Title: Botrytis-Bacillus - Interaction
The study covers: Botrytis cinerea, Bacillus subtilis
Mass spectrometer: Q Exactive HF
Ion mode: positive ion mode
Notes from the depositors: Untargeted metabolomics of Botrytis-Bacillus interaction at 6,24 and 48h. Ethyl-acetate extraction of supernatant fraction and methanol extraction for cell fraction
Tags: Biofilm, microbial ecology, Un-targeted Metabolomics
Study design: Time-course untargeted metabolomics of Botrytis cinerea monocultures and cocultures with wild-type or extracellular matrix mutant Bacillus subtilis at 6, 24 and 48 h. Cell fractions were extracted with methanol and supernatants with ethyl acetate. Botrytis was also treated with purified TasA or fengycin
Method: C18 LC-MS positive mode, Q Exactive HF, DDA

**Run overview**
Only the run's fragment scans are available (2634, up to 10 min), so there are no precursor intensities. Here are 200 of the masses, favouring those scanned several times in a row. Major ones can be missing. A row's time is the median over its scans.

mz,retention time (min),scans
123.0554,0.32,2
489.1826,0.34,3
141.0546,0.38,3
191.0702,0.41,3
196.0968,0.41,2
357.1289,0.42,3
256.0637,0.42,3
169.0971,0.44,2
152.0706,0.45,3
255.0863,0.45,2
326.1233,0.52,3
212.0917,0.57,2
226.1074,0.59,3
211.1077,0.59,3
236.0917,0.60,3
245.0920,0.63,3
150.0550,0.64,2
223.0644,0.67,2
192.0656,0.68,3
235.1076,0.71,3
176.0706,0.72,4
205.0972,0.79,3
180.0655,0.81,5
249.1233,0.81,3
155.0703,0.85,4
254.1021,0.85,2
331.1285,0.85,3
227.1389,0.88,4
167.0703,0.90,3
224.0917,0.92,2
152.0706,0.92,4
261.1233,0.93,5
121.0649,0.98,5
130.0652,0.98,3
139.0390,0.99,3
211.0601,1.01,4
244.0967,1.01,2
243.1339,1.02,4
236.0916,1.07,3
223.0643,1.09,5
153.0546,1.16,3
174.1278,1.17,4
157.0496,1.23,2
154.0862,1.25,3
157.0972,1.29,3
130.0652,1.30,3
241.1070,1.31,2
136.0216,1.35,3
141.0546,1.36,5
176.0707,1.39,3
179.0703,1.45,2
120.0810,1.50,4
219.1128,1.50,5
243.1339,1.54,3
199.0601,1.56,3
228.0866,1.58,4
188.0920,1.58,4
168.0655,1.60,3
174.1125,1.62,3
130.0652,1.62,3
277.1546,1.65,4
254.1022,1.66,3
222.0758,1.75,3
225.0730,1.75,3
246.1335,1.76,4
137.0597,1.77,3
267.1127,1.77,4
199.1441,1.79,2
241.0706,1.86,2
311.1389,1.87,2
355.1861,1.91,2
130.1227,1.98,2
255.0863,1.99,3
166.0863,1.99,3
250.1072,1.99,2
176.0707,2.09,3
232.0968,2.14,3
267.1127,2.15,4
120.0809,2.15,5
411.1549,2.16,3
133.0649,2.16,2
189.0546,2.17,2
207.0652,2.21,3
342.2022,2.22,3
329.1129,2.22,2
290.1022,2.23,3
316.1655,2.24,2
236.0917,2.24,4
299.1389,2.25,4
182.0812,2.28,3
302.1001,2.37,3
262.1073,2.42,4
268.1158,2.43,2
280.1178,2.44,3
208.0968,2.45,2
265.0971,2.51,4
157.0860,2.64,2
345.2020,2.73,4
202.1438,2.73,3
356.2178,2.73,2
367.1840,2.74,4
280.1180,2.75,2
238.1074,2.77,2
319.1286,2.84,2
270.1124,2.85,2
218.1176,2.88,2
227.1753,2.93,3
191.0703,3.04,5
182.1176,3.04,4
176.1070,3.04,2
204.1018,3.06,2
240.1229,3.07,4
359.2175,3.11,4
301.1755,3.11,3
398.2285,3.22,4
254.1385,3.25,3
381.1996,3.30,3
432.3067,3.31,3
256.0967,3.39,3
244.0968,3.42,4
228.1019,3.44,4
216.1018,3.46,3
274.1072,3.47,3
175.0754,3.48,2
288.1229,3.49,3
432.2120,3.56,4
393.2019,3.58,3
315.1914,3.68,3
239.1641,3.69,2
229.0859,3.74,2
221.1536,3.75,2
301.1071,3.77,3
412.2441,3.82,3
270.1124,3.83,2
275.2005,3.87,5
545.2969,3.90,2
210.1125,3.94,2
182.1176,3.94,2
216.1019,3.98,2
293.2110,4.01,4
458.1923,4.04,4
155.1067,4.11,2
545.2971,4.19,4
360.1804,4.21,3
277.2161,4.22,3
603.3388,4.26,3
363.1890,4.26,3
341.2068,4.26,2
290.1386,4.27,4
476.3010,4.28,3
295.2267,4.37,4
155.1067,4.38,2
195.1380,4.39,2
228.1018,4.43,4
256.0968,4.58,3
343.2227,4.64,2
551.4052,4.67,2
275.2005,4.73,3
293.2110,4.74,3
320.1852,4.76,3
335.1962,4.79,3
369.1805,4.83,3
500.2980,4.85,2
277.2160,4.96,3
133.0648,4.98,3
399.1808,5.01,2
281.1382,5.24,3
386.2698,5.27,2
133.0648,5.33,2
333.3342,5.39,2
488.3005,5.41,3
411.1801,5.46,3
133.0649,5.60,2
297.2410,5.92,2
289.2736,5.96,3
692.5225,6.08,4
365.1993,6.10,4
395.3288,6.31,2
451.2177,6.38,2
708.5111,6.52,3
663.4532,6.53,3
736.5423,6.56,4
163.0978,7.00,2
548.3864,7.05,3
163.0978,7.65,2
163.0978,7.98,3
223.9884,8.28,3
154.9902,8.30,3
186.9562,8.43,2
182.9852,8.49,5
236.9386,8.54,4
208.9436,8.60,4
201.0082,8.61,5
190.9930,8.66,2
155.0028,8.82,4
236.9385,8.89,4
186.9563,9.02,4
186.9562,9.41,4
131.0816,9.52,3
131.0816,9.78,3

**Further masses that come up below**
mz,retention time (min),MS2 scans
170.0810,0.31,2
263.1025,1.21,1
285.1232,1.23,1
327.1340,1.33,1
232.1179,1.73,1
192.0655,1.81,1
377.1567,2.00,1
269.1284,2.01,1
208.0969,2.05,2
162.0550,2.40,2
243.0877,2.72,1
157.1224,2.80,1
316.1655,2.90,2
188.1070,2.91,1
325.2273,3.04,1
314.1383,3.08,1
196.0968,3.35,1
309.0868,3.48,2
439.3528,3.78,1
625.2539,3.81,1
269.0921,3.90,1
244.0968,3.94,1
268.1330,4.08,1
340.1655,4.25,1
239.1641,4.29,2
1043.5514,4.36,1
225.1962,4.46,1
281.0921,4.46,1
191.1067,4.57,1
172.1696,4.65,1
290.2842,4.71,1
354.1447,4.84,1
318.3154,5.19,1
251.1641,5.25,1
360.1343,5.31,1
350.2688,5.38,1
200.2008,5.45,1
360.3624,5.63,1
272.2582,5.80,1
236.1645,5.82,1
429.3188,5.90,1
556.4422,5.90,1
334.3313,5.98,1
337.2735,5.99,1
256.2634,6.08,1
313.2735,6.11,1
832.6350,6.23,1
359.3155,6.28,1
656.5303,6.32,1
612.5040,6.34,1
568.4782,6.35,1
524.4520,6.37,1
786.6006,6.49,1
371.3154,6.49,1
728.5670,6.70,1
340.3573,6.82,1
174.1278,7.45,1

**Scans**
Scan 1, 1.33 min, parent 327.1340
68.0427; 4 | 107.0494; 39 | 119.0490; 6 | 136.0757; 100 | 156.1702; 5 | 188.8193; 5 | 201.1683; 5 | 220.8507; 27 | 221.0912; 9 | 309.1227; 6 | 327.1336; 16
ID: Likely O=C1NC(Cc2ccc(O)cc2)C(=O)NC1Cc1ccc(O)cc1 or a close isomer (C18H18N2O4, [M+H]+). Likely class: Carboxylic acids and derivatives.
Annotated peaks: 107.0494 = C7H7O+; 119.0490 = C8H7O+; 136.0757 = C8H10NO+; 327.1336 = C18H19N2O4+ precursor

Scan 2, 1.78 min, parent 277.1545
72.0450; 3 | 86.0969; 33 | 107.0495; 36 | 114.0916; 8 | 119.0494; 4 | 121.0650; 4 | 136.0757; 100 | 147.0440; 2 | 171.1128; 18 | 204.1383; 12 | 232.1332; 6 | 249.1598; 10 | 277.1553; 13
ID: Level 2: Cyclo(Tyr-Leu) | C15H20N2O3 | [M+H]+ | CC(C)CC1NC(=O)C(Cc2ccc(O)cc2)NC1=O Regioisomers cannot be ruled out by MS2. (Organic acids and derivatives / Carboxylic acids and derivatives).
Annotated peaks: 72.0450 = C3H6NO+; 86.0969 = C5H12N+; 107.0495 = C7H7O+; 114.0916 = C6H12NO+; 119.0494 = C8H7O+; 121.0650 = C8H9O+; 136.0757 = C8H10NO+; 147.0440 = C9H7O2+; 171.1128 = C8H15N2O2+; 204.1383 = C13H18NO+ (loss of C2H3NO2); 232.1332 = C14H18NO2+ (loss of CH3NO); 249.1598 = C14H21N2O2+ (loss of CO); 277.1553 = C15H21N2O3+ precursor

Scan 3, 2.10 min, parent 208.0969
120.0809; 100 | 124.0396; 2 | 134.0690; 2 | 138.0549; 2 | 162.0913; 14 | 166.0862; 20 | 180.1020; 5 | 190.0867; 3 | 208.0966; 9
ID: [M+H]+, C11H13NO3, c1cccc(CC(NC(C)=O)C(=O)O)c1, N-acetylphenylalanine [level 2]. Class: Carboxylic acids and derivatives.
Annotated peaks: 120.0809 = C8H10N+ phenylalanine immonium; 162.0913 = C10H12NO+ (loss of CH2O2); 166.0862 = C9H12NO2+ (loss of C2H2O); 208.0966 = C11H14NO3+ precursor

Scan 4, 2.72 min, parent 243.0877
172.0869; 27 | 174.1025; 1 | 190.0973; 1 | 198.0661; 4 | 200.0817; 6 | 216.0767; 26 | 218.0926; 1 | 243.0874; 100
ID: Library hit: lumichrome; C12H10N4O2; [M+H]+; Cc1cc2nc3nc(O)nc(O)c3nc2cc1C. (Pteridines and derivatives).
Annotated peaks: 172.0869 = C10H10N3+ (loss of C2HNO2); 198.0661 = C11H8N3O+ (loss of CH3NO); 200.0817 = C11H10N3O+ (loss of HNCO); 216.0767 = C11H10N3O2+ (loss of HCN); 243.0874 = C12H11N4O2+ precursor

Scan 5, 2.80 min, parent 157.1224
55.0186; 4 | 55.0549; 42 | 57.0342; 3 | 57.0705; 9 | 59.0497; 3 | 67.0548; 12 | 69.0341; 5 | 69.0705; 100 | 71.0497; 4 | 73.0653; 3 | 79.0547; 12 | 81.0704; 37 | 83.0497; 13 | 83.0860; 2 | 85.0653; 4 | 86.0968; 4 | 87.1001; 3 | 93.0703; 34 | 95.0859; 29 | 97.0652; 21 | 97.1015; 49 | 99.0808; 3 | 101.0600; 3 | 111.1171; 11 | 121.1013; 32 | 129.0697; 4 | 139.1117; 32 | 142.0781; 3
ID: [M+H]+ of C9H16O2; a weak lead is Delta-nonalactone, CCCCC1CCCC(=O)O1 or something close to it. Likely class: Lactones.
Possible structures for C9H16O2 [M+H]+ (probability): Delta-nonalactone, CCCCC1CCCC(=O)O1 (0.28); -Nonanolactone, CCCCCC1CCC(=O)O1 (0.14); 3-Methyl-4-octanolide, CCCCC1OC(=O)CC1C (0.05); 4-Hydroxynonenal, CCCCCC(O)C=CC=O (0.03); not listed (0.50)
Annotated peaks: 55.0186 = C3H3O+; 55.0549 = C4H7+; 57.0705 = C4H9+; 67.0548 = C5H7+ (loss of C4H10O2); 69.0341 = C4H5O+ (loss of C5H12O); 69.0705 = C5H9+ (loss of C4H8O2); 71.0497 = C4H7O+ (loss of C5H10O); 79.0547 = C6H7+; 81.0704 = C6H9+ (loss of C3H8O2); 83.0497 = C5H7O+ (loss of C4H10O); 93.0703 = C7H9+; 95.0859 = C7H11+ (loss of C2H6O2); 97.0652 = C6H9O+ (loss of C3H8O); 97.1015 = C7H13+ (loss of C2H4O2); 111.1171 = C8H15+ (loss of CH2O2); 121.1013 = C9H13+ (loss of 2 H2O); 139.1117 = C9H15O+ (loss of H2O)

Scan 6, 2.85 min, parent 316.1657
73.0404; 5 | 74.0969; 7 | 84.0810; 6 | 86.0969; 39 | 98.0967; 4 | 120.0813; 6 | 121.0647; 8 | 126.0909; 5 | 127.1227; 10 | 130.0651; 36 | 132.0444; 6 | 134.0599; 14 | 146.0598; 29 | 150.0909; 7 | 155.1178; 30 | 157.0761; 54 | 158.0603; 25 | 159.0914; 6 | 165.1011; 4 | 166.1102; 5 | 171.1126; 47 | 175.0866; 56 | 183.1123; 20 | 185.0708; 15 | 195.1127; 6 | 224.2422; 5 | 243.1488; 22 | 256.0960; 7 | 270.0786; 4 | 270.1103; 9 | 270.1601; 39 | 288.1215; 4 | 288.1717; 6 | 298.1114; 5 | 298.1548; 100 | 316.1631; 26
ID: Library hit: CC(C)CC1NC(=O)C2CC3(O)c4ccccc4NC3N2C1=O; C17H21N3O3; [M+H]+. Isomers are not excluded. Class: Indoles and derivatives.
Annotated peaks: 73.0404 = C2H5N2O+; 84.0810 = C5H10N+; 86.0969 = C5H12N+; 120.0813 = C8H10N+; 126.0909 = C7H12NO+; 127.1227 = C7H15N2+; 130.0651 = C9H8N+; 132.0444 = C8H6NO+; 134.0599 = C8H8NO+; 146.0598 = C9H8NO+; 150.0909 = C9H12NO+; 155.1178 = C8H15N2O+; 157.0761 = C10H9N2+; 158.0603 = C10H8NO+; 159.0914 = C10H11N2+; 171.1126 = C8H15N2O2+; 175.0866 = C10H11N2O+; 183.1123 = C9H15N2O2+; 185.0708 = C11H9N2O+; 195.1127 = C10H15N2O2+; 270.1601 = C16H20N3O+ (loss of CH2O2); 288.1717 = C16H22N3O2+ (loss of CO); 298.1548 = C17H20N3O2+ (loss of H2O); 316.1631 = C17H22N3O3+ precursor

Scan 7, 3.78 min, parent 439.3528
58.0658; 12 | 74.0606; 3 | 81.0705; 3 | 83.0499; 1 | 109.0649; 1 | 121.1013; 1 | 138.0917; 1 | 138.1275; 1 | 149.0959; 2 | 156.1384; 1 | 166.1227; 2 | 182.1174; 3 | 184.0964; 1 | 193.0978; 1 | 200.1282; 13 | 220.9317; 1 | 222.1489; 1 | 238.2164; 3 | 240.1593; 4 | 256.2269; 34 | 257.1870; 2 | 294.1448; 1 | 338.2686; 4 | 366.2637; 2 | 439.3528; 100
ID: Tentatively CC1(C)CC2(CC(C)(C)N1)OC1(CCCCCCCCCCC1)N(CC(O)CO)C2=O (C25H46N2O4, [M+H]+). Likely class: Azaspirodecane derivatives.
Possible structures for C25H46N2O4 [M+H]+ (probability): CC1(C)CC2(CC(C)(C)N1)OC1(CCCCCCCCCCC1)N(CC(O)CO)C2=O (0.62); not listed (0.38)
Annotated peaks: 58.0658 = C3H8N+; 74.0606 = C3H8NO+; 81.0705 = C6H9+; 83.0499 = C5H7O+; 149.0959 = C10H13O+; 156.1384 = C9H18NO+; 166.1227 = C10H16NO+; 182.1174 = C10H16NO2+; 200.1282 = C10H18NO3+; 238.2164 = C15H28NO+; 240.1593 = C13H22NO3+; 256.2269 = C15H30NO2+; 257.1870 = C13H25N2O3+; 439.3528 = C25H47N2O4+ precursor

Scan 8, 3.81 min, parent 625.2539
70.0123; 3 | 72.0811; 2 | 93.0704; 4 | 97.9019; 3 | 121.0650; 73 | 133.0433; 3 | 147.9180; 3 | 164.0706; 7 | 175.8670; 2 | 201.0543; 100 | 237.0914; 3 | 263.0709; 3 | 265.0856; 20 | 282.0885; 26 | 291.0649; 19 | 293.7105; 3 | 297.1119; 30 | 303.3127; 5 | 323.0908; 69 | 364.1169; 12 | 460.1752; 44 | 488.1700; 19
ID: [M+H]+ of C36H36N2O8; a weak lead is Cannabisin D, COc1cc(C2c3cc(O)c(OC)cc3C=C(C(=O)NCCc3ccc(O)cc3)C2C(=O)NCCc2ccc(O)cc2)ccc1O or something close to it.
Possible structures for C36H36N2O8 [M+H]+ (probability): Cannabisin D, COc1cc(C2c3cc(O)c(OC)cc3C=C(C(=O)NCCc3ccc(O)cc3)C2C(=O)NCCc2ccc(O)cc2)ccc1O (0.32); COc1cc(C2c3cc(O)c(OC)cc3C(=CC(=O)NCCc3ccc(O)cc3)C2C(=O)NCCc2ccc(O)cc2)ccc1O (0.08); Grossamide or its isomer, COc1cc(C2Oc3c(OC)cc(C=CC(=O)NCCc4ccc(O)cc4)cc3C2C(=O)NCCc2ccc(O)cc2)ccc1O (0.06); Heliotropamide, COc1cc(C=C2C(=O)N(CCc3ccc(O)cc3)C(c3ccc(O)c(OC)c3)C2C(=O)NCCc2ccc(O)cc2)ccc1O (0.03); COc1cc(C=C(C(=O)NCCc2ccc(O)cc2)C(=Cc2ccc(O)c(OC)c2)C(=O)NCCc2ccc(O)cc2)ccc1O (0.03); not listed (0.48)
Annotated peaks: 121.0650 = C8H9O+; 164.0706 = C9H10NO2+; 201.0543 = C12H9O3+; 282.0885 = C17H14O4+•; 291.0649 = C18H11O4+; 297.1119 = C18H17O4+; 364.1169 = C18H20O8+•

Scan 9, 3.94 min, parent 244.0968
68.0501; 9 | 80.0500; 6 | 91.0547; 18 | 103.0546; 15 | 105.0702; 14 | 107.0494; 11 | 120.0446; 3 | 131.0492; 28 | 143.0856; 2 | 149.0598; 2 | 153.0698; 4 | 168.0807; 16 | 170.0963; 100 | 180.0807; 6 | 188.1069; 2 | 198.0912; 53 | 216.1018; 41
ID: [M+H]+ of C14H13NO3, probably 2-(2-formylpyrrol-1-yl)-3-phenylpropanoic acid, O=Cc1cccn1C(Cc1ccccc1)C(=O)O.
Possible structures for C14H13NO3 [M+H]+ (probability): 2-(2-formylpyrrol-1-yl)-3-phenylpropanoic acid, O=Cc1cccn1C(Cc1ccccc1)C(=O)O (0.71); O=C(O)C1=CCC2C(Cc3ccccc3)C(=O)N12 (0.04); not listed (0.25)
Annotated peaks: 68.0501 = C4H6N+; 80.0500 = C5H6N+; 91.0547 = C7H7+ benzyl/tropylium; 103.0546 = C8H7+; 105.0702 = C8H9+; 107.0494 = C7H7O+; 131.0492 = C9H7O+; 153.0698 = C12H9+ (loss of C2H5NO3); 168.0807 = C12H10N+ (loss of C2H4O3); 170.0963 = C12H12N+ (loss of C2H2O3); 180.0807 = C13H10N+ (loss of CH2O2 + H2O); 198.0912 = C13H12NO+ (loss of CH2O2); 216.1018 = C13H14NO2+ (loss of CO)

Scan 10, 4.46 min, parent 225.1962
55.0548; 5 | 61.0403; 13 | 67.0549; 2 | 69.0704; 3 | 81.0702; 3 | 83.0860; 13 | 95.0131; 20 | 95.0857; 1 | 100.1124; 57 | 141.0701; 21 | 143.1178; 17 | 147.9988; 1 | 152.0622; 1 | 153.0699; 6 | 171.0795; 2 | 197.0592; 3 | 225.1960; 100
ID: Tentatively Dicyclohexylurea, O=C(NC1CCCCC1)NC1CCCCC1 (C13H24N2O, [M+H]+). Likely class: Organic carbonic acids and derivatives.
Possible structures for C13H24N2O [M+H]+ (probability): Dicyclohexylurea, O=C(NC1CCCCC1)NC1CCCCC1 (0.69); 1-cyclohexyl-3-(cyclopentylmethyl)urea, O=C(NCC1CCCC1)NC1CCCCC1 (0.07); not listed (0.24)
Annotated peaks: 55.0548 = C4H7+; 69.0704 = C5H9+; 81.0702 = C6H9+; 83.0860 = C6H11+; 100.1124 = C6H14N+; 143.1178 = C7H15N2O+ (loss of C6H10); 225.1960 = C13H25N2O+ precursor

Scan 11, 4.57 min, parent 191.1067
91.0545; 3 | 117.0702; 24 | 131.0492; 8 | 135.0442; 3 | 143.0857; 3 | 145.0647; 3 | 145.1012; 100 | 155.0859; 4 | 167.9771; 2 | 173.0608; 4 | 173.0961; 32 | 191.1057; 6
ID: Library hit: Butylphthalide; C12H14O2; [M+H]+; CCCCC1OC(=O)c2ccccc21. Belongs to Benzofurans.
Annotated peaks: 91.0545 = C7H7+ benzyl/tropylium; 117.0702 = C9H9+ (loss of C3H6O2); 131.0492 = C9H7O+ (loss of C3H8O); 135.0442 = C8H7O2+ (loss of C4H8); 143.0857 = C11H11+ (loss of CH4O2); 145.1012 = C11H13+ (loss of CH2O2); 155.0859 = C12H11+ (loss of 2 H2O); 173.0961 = C12H13O+ (loss of H2O); 191.1057 = C12H15O2+ precursor

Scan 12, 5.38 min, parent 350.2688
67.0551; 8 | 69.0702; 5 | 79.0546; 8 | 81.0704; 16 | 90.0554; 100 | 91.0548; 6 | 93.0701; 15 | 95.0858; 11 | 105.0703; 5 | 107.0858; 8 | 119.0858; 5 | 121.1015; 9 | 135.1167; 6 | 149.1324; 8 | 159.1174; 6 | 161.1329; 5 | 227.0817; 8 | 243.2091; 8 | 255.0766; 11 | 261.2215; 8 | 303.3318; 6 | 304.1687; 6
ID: Tentatively the lipid FA 18:3 amide of alanine (C21H35NO3, [M+H]+).
Annotated peaks: 67.0551 = C5H7+; 69.0702 = C5H9+; 79.0546 = C6H7+; 81.0704 = C6H9+; 90.0554 = C3H8NO2+; 91.0548 = C7H7+; 93.0701 = C7H9+; 95.0858 = C7H11+; 105.0703 = C8H9+; 107.0858 = C8H11+; 119.0858 = C9H11+; 121.1015 = C9H13+; 135.1167 = C10H15+; 149.1324 = C11H17+; 159.1174 = C12H15+; 161.1329 = C12H17+; 261.2215 = C18H29O+ (loss of C3H7NO2)

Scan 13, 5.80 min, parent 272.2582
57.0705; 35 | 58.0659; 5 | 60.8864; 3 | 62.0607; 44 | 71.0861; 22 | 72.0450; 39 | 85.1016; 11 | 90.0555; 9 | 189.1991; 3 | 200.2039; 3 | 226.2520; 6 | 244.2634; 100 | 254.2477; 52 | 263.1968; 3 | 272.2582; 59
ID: Fragments are those of a N-acylethanolamine. Mass fits NAE 14:0, C16H33NO2, as [M+H]+.
Annotated peaks: 57.0705 = C4H9+; 58.0659 = C3H8N+; 62.0607 = C2H8NO+; 71.0861 = C5H11+; 72.0450 = C3H6NO+; 85.1016 = C6H13+; 90.0555 = C3H8NO2+; 244.2634 = C15H34NO+ (loss of CO); 254.2477 = C16H32NO+ (loss of H2O); 272.2582 = C16H34NO2+ precursor

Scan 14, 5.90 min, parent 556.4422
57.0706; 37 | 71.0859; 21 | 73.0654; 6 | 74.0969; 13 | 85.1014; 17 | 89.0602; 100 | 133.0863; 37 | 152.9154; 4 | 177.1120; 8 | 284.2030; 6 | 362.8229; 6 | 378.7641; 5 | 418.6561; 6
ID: Likely Octaethylene glycol monododecyl ether, CCCCCCCCCCCCOCCOCCOCCOCCOCCOCCOCCOCCO or a close isomer (C28H58O9, [M+NH4]+). Likely class: Organooxygen compounds.
Annotated peaks: 57.0706 = C4H9+; 71.0859 = C5H11+; 73.0654 = C4H9O+; 85.1014 = C6H13+; 89.0602 = C4H9O2+; 133.0863 = C6H13O3+; 177.1120 = C8H17O4+

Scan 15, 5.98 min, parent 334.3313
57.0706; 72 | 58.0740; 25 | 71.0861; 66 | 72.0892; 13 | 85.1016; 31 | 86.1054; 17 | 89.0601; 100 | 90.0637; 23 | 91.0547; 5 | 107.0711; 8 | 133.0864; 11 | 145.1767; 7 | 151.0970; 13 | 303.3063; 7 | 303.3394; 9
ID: [M+NH4]+ of C19H40O3; a weak lead is 2-(2-pentadecoxyethoxy)ethanol, CCCCCCCCCCCCCCCOCCOCCO or something close to it.
Annotated peaks: 57.0706 = C4H9+; 71.0861 = C5H11+; 85.1016 = C6H13+; 107.0711 = C4H11O3+

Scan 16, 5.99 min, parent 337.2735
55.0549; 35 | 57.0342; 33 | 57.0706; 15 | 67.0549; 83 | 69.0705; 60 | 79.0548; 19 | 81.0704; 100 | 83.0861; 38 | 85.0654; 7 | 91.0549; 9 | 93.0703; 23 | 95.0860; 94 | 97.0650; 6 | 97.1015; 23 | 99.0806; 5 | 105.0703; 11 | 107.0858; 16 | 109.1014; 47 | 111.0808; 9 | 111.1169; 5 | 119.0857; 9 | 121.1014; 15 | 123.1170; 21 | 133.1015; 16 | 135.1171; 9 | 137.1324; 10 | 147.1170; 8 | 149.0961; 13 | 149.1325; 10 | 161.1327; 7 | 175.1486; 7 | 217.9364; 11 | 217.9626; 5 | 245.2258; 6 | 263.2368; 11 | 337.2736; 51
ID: Probably MG 18:2, C21H38O4, as [M+H-H2O]+.
Annotated peaks: 55.0549 = C4H7+; 57.0342 = C3H5O+; 57.0706 = C4H9+; 67.0549 = C5H7+; 69.0705 = C5H9+; 79.0548 = C6H7+; 81.0704 = C6H9+; 83.0861 = C6H11+; 85.0654 = C5H9O+; 91.0549 = C7H7+; 93.0703 = C7H9+; 95.0860 = C7H11+; 97.0650 = C6H9O+; 97.1015 = C7H13+; 99.0806 = C6H11O+; 105.0703 = C8H9+; 107.0858 = C8H11+; 109.1014 = C8H13+; 111.0808 = C7H11O+; 111.1169 = C8H15+; 119.0857 = C9H11+; 121.1014 = C9H13+; 123.1170 = C9H15+; 133.1015 = C10H13+; 135.1171 = C10H15+; 137.1324 = C10H17+; 147.1170 = C11H15+; 149.0961 = C10H13O+; 149.1325 = C11H17+; 161.1327 = C12H17+; 175.1486 = C13H19+; 263.2368 = C18H31O+ (loss of C3H6O2); 337.2736 = C21H37O3+ precursor

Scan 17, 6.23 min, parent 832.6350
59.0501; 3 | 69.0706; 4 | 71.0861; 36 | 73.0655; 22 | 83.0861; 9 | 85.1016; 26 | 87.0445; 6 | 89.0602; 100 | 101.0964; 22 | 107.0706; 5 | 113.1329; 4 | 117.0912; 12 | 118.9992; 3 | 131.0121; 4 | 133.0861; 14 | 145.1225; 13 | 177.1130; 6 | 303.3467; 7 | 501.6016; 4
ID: [M+NH4]+ of C42H86O14; a weak lead is CCCCCCCCCCCCCCCCOCCOCCOCCOCCOCCOCCOCCOCCOCCOCCOCCOCCOCCO or something close to it. Likely class: Organooxygen compounds.
Annotated peaks: 71.0861 = C5H11+; 73.0655 = C4H9O+; 83.0861 = C6H11+; 85.1016 = C6H13+; 87.0445 = C4H7O2+; 89.0602 = C4H9O2+; 101.0964 = C6H13O+; 107.0706 = C4H11O3+; 117.0912 = C6H13O2+; 133.0861 = C6H13O3+; 145.1225 = C8H17O2+; 177.1130 = C8H17O4+

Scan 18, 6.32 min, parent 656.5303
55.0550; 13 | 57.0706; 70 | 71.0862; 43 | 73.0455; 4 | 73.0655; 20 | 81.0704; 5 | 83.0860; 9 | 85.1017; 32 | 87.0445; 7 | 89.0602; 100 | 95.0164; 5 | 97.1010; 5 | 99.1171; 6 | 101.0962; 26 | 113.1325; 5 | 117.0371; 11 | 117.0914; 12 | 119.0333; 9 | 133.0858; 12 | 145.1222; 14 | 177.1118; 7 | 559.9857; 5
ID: [M+NH4]+ of C34H70O10; a weak lead is CCCCCCCCCCCCCCCCOCCOCCOCCOCCOCCOCCOCCOCCOCCO or something close to it. Likely class: Organooxygen compounds.
Annotated peaks: 55.0550 = C4H7+; 57.0706 = C4H9+; 71.0862 = C5H11+; 73.0655 = C4H9O+; 81.0704 = C6H9+; 83.0860 = C6H11+; 85.1017 = C6H13+; 87.0445 = C4H7O2+; 97.1010 = C7H13+; 99.1171 = C7H15+; 101.0962 = C6H13O+; 113.1325 = C8H17+; 117.0914 = C6H13O2+; 119.0333 = C4H7O4+; 145.1222 = C8H17O2+

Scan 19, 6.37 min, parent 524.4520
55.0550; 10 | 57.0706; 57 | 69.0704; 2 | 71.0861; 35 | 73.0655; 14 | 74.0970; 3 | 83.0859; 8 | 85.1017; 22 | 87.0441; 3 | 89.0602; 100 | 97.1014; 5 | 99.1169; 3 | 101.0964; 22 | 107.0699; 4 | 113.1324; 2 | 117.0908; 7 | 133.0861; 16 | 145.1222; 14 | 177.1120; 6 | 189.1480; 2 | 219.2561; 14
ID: [M+NH4]+ of C28H58O7; a weak lead is CCCCCCCCCCCCOCCOCCOCCOCCOCCOCCOCCCC or something close to it. Likely class: Organooxygen compounds.
Annotated peaks: 55.0550 = C4H7+; 57.0706 = C4H9+; 71.0861 = C5H11+; 73.0655 = C4H9O+; 83.0859 = C6H11+; 85.1017 = C6H13+; 97.1014 = C7H13+; 101.0964 = C6H13O+; 117.0908 = C6H13O2+; 145.1222 = C8H17O2+

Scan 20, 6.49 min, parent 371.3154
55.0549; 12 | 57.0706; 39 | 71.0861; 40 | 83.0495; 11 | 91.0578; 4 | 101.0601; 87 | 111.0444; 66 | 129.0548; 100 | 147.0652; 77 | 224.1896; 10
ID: Putatively Di(2-ethylhexyl) adipate (C22H42O4, [M+H]+): CCCCC(CC)COC(=O)CCCCC(=O)OCC(CC)CCCC. Class: Lipids and lipid-like molecules > Fatty Acyls.
Annotated peaks: 55.0549 = C4H7+; 57.0706 = C4H9+; 71.0861 = C5H11+; 83.0495 = C5H7O+; 101.0601 = C5H9O2+; 111.0444 = C6H7O2+; 129.0548 = C6H9O3+; 147.0652 = C6H11O4+

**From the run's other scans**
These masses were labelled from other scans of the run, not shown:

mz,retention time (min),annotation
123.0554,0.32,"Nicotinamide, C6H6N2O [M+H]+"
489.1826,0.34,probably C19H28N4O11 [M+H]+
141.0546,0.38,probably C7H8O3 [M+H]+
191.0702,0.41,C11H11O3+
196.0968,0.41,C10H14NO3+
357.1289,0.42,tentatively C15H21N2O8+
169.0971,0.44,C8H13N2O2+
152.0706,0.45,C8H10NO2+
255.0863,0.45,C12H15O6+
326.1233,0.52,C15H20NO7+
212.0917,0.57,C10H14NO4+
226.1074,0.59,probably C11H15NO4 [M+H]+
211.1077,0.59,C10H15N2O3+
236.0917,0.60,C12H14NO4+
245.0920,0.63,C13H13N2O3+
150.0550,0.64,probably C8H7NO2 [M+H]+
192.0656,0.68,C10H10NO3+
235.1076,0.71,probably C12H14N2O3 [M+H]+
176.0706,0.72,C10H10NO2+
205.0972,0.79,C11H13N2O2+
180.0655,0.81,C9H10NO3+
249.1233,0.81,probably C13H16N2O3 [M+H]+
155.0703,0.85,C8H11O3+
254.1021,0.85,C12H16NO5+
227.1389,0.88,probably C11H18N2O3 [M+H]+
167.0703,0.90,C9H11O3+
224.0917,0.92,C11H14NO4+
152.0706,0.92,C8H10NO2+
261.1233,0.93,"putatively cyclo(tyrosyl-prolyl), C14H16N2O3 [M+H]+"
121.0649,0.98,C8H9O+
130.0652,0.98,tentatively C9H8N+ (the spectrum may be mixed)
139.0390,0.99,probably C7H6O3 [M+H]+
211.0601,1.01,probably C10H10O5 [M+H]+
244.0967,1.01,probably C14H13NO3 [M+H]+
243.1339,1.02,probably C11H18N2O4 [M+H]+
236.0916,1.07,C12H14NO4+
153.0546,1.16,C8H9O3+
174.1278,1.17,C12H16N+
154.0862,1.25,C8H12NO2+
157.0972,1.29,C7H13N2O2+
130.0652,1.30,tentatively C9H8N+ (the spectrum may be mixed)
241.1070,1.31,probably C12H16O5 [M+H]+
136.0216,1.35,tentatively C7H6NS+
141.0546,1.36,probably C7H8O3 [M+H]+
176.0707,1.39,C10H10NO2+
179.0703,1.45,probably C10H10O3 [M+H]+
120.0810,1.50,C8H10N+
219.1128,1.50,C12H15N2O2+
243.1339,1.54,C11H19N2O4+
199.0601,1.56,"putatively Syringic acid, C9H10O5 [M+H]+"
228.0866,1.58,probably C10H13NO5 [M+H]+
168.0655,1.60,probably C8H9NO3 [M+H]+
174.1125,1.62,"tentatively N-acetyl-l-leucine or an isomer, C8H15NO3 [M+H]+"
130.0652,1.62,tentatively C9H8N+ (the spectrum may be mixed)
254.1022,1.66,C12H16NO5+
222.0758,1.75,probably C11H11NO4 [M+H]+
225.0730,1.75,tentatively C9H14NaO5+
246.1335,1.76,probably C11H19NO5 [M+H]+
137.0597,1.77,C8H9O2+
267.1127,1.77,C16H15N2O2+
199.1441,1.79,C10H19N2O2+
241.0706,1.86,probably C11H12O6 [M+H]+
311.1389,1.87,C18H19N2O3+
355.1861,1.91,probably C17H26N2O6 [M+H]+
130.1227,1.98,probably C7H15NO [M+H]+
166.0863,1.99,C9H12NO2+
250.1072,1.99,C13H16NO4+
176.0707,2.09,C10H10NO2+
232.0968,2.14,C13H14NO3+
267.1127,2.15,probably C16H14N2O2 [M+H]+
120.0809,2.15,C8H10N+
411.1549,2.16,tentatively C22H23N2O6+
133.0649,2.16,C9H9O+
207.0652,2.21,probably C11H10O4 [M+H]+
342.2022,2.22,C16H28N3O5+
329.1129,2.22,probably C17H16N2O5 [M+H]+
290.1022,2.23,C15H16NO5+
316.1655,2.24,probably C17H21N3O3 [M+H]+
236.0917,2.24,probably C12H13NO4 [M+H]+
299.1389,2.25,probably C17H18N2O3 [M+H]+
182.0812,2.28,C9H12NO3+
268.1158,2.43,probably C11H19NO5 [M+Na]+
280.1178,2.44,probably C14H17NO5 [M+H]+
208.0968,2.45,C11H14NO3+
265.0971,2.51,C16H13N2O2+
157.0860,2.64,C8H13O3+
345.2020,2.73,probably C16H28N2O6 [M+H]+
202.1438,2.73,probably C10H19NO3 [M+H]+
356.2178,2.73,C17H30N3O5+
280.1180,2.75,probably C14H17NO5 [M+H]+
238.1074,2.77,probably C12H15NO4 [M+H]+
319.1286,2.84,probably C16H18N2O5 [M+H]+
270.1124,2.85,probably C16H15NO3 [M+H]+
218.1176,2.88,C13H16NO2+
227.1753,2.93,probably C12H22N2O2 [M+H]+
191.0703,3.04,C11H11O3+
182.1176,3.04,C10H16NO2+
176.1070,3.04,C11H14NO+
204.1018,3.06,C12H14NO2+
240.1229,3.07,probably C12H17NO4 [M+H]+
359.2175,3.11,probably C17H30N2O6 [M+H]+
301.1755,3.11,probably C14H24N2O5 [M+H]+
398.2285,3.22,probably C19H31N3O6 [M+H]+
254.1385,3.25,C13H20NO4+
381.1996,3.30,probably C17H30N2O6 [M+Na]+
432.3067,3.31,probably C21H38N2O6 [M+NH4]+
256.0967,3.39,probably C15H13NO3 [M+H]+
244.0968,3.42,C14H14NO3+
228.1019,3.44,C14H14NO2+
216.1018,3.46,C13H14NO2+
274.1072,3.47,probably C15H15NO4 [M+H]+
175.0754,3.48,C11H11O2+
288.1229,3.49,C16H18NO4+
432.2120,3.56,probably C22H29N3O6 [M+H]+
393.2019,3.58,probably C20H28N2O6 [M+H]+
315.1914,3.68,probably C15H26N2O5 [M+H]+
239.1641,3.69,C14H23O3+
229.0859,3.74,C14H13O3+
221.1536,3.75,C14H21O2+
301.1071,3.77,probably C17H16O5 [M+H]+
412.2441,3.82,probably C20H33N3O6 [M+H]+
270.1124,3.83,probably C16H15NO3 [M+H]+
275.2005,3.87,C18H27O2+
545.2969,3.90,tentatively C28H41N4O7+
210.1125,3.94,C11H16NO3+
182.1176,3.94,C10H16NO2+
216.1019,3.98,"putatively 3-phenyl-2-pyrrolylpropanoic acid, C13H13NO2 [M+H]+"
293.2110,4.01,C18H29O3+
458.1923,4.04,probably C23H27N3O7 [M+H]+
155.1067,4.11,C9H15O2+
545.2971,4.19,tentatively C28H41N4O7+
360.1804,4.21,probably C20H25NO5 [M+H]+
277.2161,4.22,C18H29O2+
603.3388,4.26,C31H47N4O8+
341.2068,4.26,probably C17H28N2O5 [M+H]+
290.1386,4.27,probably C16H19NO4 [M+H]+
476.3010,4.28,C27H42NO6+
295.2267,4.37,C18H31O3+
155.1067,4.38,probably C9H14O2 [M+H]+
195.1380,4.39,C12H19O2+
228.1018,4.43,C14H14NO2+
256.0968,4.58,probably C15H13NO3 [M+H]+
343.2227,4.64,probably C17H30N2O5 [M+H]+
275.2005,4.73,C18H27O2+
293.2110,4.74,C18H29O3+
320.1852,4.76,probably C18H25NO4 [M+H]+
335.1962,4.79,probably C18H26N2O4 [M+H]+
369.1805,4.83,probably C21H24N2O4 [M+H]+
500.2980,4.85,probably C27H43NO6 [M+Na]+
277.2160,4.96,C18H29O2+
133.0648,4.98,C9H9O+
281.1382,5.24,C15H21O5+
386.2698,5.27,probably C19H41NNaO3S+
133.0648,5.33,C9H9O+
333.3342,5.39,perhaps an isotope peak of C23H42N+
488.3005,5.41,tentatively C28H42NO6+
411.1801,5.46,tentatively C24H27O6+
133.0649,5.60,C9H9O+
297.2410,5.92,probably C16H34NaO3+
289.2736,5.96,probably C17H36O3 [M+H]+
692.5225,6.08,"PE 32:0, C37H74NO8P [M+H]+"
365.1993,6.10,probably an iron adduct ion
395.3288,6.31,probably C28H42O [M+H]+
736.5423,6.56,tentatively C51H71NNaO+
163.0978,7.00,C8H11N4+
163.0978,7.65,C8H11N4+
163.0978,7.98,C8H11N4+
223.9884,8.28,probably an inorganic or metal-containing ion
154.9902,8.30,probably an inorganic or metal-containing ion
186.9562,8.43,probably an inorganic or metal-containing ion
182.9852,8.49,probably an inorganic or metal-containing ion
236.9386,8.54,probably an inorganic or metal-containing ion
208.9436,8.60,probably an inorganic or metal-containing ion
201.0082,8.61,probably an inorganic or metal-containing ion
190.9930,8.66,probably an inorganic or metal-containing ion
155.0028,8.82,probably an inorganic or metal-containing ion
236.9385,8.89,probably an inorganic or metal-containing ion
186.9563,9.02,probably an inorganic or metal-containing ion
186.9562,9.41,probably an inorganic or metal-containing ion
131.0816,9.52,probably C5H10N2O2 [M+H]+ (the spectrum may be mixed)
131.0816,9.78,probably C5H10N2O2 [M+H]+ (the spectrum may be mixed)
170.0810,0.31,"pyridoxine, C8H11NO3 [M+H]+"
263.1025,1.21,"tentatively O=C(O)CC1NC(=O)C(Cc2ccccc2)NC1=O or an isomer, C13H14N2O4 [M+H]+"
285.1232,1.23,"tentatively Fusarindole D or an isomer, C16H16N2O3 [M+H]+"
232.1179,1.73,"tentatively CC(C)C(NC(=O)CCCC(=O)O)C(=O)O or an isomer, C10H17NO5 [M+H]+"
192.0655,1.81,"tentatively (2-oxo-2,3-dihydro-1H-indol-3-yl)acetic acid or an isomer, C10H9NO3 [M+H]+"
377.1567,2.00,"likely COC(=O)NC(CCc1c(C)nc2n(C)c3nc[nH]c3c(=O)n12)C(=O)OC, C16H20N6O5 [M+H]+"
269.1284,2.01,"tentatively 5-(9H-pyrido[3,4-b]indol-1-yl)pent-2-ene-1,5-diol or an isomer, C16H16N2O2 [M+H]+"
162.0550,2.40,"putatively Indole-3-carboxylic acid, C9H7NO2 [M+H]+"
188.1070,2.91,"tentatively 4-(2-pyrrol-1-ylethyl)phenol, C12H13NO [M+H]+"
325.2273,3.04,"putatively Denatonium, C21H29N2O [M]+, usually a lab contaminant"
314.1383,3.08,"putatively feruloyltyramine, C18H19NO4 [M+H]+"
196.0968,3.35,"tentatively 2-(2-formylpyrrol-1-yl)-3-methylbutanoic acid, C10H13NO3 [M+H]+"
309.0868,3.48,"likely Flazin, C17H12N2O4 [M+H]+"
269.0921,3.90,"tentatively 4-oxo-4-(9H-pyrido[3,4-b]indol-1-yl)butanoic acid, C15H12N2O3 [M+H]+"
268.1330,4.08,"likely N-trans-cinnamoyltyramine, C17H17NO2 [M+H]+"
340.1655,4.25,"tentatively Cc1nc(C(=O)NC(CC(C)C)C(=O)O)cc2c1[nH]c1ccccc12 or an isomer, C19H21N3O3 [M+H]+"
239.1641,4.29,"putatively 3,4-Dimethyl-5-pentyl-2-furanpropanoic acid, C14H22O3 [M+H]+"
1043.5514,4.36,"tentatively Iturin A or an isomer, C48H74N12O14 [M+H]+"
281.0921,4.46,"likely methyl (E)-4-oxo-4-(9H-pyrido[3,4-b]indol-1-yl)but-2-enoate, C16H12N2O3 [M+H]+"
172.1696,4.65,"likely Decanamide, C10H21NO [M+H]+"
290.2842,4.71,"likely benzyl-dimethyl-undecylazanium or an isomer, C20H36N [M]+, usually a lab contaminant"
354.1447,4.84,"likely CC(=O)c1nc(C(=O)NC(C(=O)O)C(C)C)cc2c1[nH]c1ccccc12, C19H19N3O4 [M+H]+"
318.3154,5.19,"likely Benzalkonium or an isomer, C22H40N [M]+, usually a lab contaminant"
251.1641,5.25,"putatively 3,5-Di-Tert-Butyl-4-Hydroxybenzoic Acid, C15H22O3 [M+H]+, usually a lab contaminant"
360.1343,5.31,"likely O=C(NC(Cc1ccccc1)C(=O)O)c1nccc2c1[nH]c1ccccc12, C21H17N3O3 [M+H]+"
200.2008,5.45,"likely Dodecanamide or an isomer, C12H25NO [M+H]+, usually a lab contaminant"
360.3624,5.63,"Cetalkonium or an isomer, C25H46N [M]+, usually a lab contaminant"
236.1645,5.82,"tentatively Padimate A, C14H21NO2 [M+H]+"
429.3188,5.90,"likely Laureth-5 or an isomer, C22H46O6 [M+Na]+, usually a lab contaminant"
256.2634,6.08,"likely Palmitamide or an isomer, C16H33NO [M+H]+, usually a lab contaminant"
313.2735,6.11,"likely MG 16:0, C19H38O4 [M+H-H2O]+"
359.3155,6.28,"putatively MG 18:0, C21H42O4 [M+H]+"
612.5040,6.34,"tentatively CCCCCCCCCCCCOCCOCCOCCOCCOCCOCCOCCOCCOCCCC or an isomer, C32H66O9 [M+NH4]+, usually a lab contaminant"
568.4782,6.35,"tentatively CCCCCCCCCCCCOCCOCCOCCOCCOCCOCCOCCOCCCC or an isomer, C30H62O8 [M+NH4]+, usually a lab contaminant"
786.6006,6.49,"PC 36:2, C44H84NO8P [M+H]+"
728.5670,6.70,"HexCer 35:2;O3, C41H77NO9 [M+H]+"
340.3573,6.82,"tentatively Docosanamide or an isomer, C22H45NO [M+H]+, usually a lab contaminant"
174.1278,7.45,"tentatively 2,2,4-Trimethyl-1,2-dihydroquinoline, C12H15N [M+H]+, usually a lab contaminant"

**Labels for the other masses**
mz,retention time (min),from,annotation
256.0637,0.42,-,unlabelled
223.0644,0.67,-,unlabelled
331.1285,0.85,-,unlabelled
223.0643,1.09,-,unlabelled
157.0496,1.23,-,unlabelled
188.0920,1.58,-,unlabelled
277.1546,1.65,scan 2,"putatively Cyclo(Tyr-Leu) or an isomer, C15H20N2O3 [M+H]+"
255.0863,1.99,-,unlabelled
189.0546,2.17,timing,probably [M+H-H2O]+ of the molecule that gives 207.0652 (C11H10O4)
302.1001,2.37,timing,probably [M+Na]+ of the molecule that gives 280.1178 (C14H17NO5)
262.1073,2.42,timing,probably [M+H-H2O]+ of the molecule that gives 280.1178 (C14H17NO5)
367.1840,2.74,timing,probably [M+Na]+ of the molecule that gives 345.2020 (C16H28N2O6)
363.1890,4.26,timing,probably [M+Na]+ of the molecule that gives 341.2068 (C17H28N2O5)
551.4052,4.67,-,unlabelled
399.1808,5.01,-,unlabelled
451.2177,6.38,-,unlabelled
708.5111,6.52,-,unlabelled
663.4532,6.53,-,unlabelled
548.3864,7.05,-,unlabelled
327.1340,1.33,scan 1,"likely O=C1NC(Cc2ccc(O)cc2)C(=O)NC1Cc1ccc(O)cc1 or an isomer, C18H18N2O4 [M+H]+"
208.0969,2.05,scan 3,"putatively N-acetylphenylalanine, C11H13NO3 [M+H]+"
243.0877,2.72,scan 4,"putatively lumichrome, C12H10N4O2 [M+H]+"
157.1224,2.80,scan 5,"tentatively Delta-nonalactone or an isomer, C9H16O2 [M+H]+"
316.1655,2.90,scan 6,"putatively CC(C)CC1NC(=O)C2CC3(O)c4ccccc4NC3N2C1=O or an isomer, C17H21N3O3 [M+H]+"
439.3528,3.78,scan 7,"tentatively CC1(C)CC2(CC(C)(C)N1)OC1(CCCCCCCCCCC1)N(CC(O)CO)C2=O, C25H46N2O4 [M+H]+, usually a lab contaminant"
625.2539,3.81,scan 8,"tentatively Cannabisin D or an isomer, C36H36N2O8 [M+H]+"
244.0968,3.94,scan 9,"likely 2-(2-formylpyrrol-1-yl)-3-phenylpropanoic acid, C14H13NO3 [M+H]+"
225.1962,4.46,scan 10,"tentatively Dicyclohexylurea, C13H24N2O [M+H]+, usually a lab contaminant"
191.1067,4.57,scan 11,"putatively Butylphthalide, C12H14O2 [M+H]+"
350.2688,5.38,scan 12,"tentatively FA 18:3 amide of alanine, C21H35NO3 [M+H]+"
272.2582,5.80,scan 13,"NAE 14:0, C16H33NO2 [M+H]+"
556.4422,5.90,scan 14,"likely Octaethylene glycol monododecyl ether or an isomer, C28H58O9 [M+NH4]+, usually a lab contaminant"
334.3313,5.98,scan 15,"tentatively 2-(2-pentadecoxyethoxy)ethanol or an isomer, C19H40O3 [M+NH4]+, usually a lab contaminant"
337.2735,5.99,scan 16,"likely MG 18:2, C21H38O4 [M+H-H2O]+"
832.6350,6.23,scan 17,"tentatively CCCCCCCCCCCCCCCCOCCOCCOCCOCCOCCOCCOCCOCCOCCOCCOCCOCCOCCO or an isomer, C42H86O14 [M+NH4]+, usually a lab contaminant"
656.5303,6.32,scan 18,"tentatively CCCCCCCCCCCCCCCCOCCOCCOCCOCCOCCOCCOCCOCCOCCO or an isomer, C34H70O10 [M+NH4]+, usually a lab contaminant"
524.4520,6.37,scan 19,"tentatively CCCCCCCCCCCCOCCOCCOCCOCCOCCOCCOCCCC or an isomer, C28H58O7 [M+NH4]+, usually a lab contaminant"
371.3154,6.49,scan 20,"putatively Di(2-ethylhexyl) adipate, C22H42O4 [M+H]+, usually a lab contaminant"

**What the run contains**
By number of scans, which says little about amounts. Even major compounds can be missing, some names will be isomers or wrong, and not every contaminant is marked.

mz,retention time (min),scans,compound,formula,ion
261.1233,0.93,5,putatively cyclo(tyrosyl-prolyl),C14H16N2O3,[M+H]+
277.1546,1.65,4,putatively Cyclo(Tyr-Leu) or an isomer,C15H20N2O3,[M+H]+
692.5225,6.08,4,PE 32:0,C37H74NO8P,[M+H]+
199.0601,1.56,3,putatively Syringic acid,C9H10O5,[M+H]+
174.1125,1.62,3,tentatively N-acetyl-l-leucine or an isomer,C8H15NO3,[M+H]+
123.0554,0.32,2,Nicotinamide,C6H6N2O,[M+H]+
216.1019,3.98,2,putatively 3-phenyl-2-pyrrolylpropanoic acid,C13H13NO2,[M+H]+
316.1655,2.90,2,putatively CC(C)CC1NC(=O)C2CC3(O)c4ccccc4NC3N2C1=O or an isomer,C17H21N3O3,[M+H]+
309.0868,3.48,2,likely Flazin,C17H12N2O4,[M+H]+
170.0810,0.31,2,pyridoxine,C8H11NO3,[M+H]+
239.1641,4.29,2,"putatively 3,4-Dimethyl-5-pentyl-2-furanpropanoic acid",C14H22O3,[M+H]+
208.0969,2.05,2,putatively N-acetylphenylalanine,C11H13NO3,[M+H]+
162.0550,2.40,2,putatively Indole-3-carboxylic acid,C9H7NO2,[M+H]+
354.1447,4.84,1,likely CC(=O)c1nc(C(=O)NC(C(=O)O)C(C)C)cc2c1[nH]c1ccccc12,C19H19N3O4,[M+H]+
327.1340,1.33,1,likely O=C1NC(Cc2ccc(O)cc2)C(=O)NC1Cc1ccc(O)cc1 or an isomer,C18H18N2O4,[M+H]+
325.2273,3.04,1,"putatively Denatonium, usually a lab contaminant",C21H29N2O,[M]+
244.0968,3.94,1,likely 2-(2-formylpyrrol-1-yl)-3-phenylpropanoic acid,C14H13NO3,[M+H]+
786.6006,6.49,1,PC 36:2,C44H84NO8P,[M+H]+
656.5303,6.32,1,"tentatively CCCCCCCCCCCCCCCCOCCOCCOCCOCCOCCOCCOCCOCCOCCO or an isomer, usually a lab contaminant",C34H70O10,[M+NH4]+
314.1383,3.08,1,putatively feruloyltyramine,C18H19NO4,[M+H]+
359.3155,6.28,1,putatively MG 18:0,C21H42O4,[M+H]+
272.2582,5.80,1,NAE 14:0,C16H33NO2,[M+H]+
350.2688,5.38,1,tentatively FA 18:3 amide of alanine,C21H35NO3,[M+H]+
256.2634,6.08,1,"likely Palmitamide or an isomer, usually a lab contaminant",C16H33NO,[M+H]+
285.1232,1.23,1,tentatively Fusarindole D or an isomer,C16H16N2O3,[M+H]+
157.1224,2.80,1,tentatively Delta-nonalactone or an isomer,C9H16O2,[M+H]+
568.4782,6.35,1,"tentatively CCCCCCCCCCCCOCCOCCOCCOCCOCCOCCOCCOCCCC or an isomer, usually a lab contaminant",C30H62O8,[M+NH4]+
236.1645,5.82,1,tentatively Padimate A,C14H21NO2,[M+H]+
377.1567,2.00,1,likely COC(=O)NC(CCc1c(C)nc2n(C)c3nc[nH]c3c(=O)n12)C(=O)OC,C16H20N6O5,[M+H]+
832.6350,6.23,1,"tentatively CCCCCCCCCCCCCCCCOCCOCCOCCOCCOCCOCCOCCOCCOCCOCCOCCOCCOCCO or an isomer, usually a lab contaminant",C42H86O14,[M+NH4]+
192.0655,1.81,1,"tentatively (2-oxo-2,3-dihydro-1H-indol-3-yl)acetic acid or an isomer",C10H9NO3,[M+H]+
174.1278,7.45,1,"tentatively 2,2,4-Trimethyl-1,2-dihydroquinoline, usually a lab contaminant",C12H15N,[M+H]+
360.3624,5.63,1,"Cetalkonium or an isomer, usually a lab contaminant",C25H46N,[M]+
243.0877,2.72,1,putatively lumichrome,C12H10N4O2,[M+H]+
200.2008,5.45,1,"likely Dodecanamide or an isomer, usually a lab contaminant",C12H25NO,[M+H]+
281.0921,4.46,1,"likely methyl (E)-4-oxo-4-(9H-pyrido[3,4-b]indol-1-yl)but-2-enoate",C16H12N2O3,[M+H]+
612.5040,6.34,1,"tentatively CCCCCCCCCCCCOCCOCCOCCOCCOCCOCCOCCOCCOCCCC or an isomer, usually a lab contaminant",C32H66O9,[M+NH4]+
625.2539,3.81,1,tentatively Cannabisin D or an isomer,C36H36N2O8,[M+H]+
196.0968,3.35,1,tentatively 2-(2-formylpyrrol-1-yl)-3-methylbutanoic acid,C10H13NO3,[M+H]+
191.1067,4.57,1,putatively Butylphthalide,C12H14O2,[M+H]+
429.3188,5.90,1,"likely Laureth-5 or an isomer, usually a lab contaminant",C22H46O6,[M+Na]+
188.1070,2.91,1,tentatively 4-(2-pyrrol-1-ylethyl)phenol,C12H13NO,[M+H]+
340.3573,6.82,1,"tentatively Docosanamide or an isomer, usually a lab contaminant",C22H45NO,[M+H]+
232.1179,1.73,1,tentatively CC(C)C(NC(=O)CCCC(=O)O)C(=O)O or an isomer,C10H17NO5,[M+H]+
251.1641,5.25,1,"putatively 3,5-Di-Tert-Butyl-4-Hydroxybenzoic Acid, usually a lab contaminant",C15H22O3,[M+H]+
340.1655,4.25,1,tentatively Cc1nc(C(=O)NC(CC(C)C)C(=O)O)cc2c1[nH]c1ccccc12 or an isomer,C19H21N3O3,[M+H]+
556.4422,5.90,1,"likely Octaethylene glycol monododecyl ether or an isomer, usually a lab contaminant",C28H58O9,[M+NH4]+
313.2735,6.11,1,likely MG 16:0,C19H38O4,[M+H-H2O]+
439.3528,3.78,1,"tentatively CC1(C)CC2(CC(C)(C)N1)OC1(CCCCCCCCCCC1)N(CC(O)CO)C2=O, usually a lab contaminant",C25H46N2O4,[M+H]+
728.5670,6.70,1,HexCer 35:2;O3,C41H77NO9,[M+H]+
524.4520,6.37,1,"tentatively CCCCCCCCCCCCOCCOCCOCCOCCOCCOCCOCCCC or an isomer, usually a lab contaminant",C28H58O7,[M+NH4]+
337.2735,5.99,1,likely MG 18:2,C21H38O4,[M+H-H2O]+
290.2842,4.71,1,"likely benzyl-dimethyl-undecylazanium or an isomer, usually a lab contaminant",C20H36N,[M]+
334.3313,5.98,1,"tentatively 2-(2-pentadecoxyethoxy)ethanol or an isomer, usually a lab contaminant",C19H40O3,[M+NH4]+
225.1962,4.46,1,"tentatively Dicyclohexylurea, usually a lab contaminant",C13H24N2O,[M+H]+
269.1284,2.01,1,"tentatively 5-(9H-pyrido[3,4-b]indol-1-yl)pent-2-ene-1,5-diol or an isomer",C16H16N2O2,[M+H]+
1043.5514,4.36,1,tentatively Iturin A or an isomer,C48H74N12O14,[M+H]+
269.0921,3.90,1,"tentatively 4-oxo-4-(9H-pyrido[3,4-b]indol-1-yl)butanoic acid",C15H12N2O3,[M+H]+
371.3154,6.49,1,"putatively Di(2-ethylhexyl) adipate, usually a lab contaminant",C22H42O4,[M+H]+
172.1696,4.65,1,likely Decanamide,C10H21NO,[M+H]+
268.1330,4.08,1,likely N-trans-cinnamoyltyramine,C17H17NO2,[M+H]+
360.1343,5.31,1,likely O=C(NC(Cc1ccccc1)C(=O)O)c1nccc2c1[nH]c1ccccc12,C21H17N3O3,[M+H]+
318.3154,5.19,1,"likely Benzalkonium or an isomer, usually a lab contaminant",C22H40N,[M]+
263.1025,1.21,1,tentatively O=C(O)CC1NC(=O)C(Cc2ccccc2)NC1=O or an isomer,C13H14N2O4,[M+H]+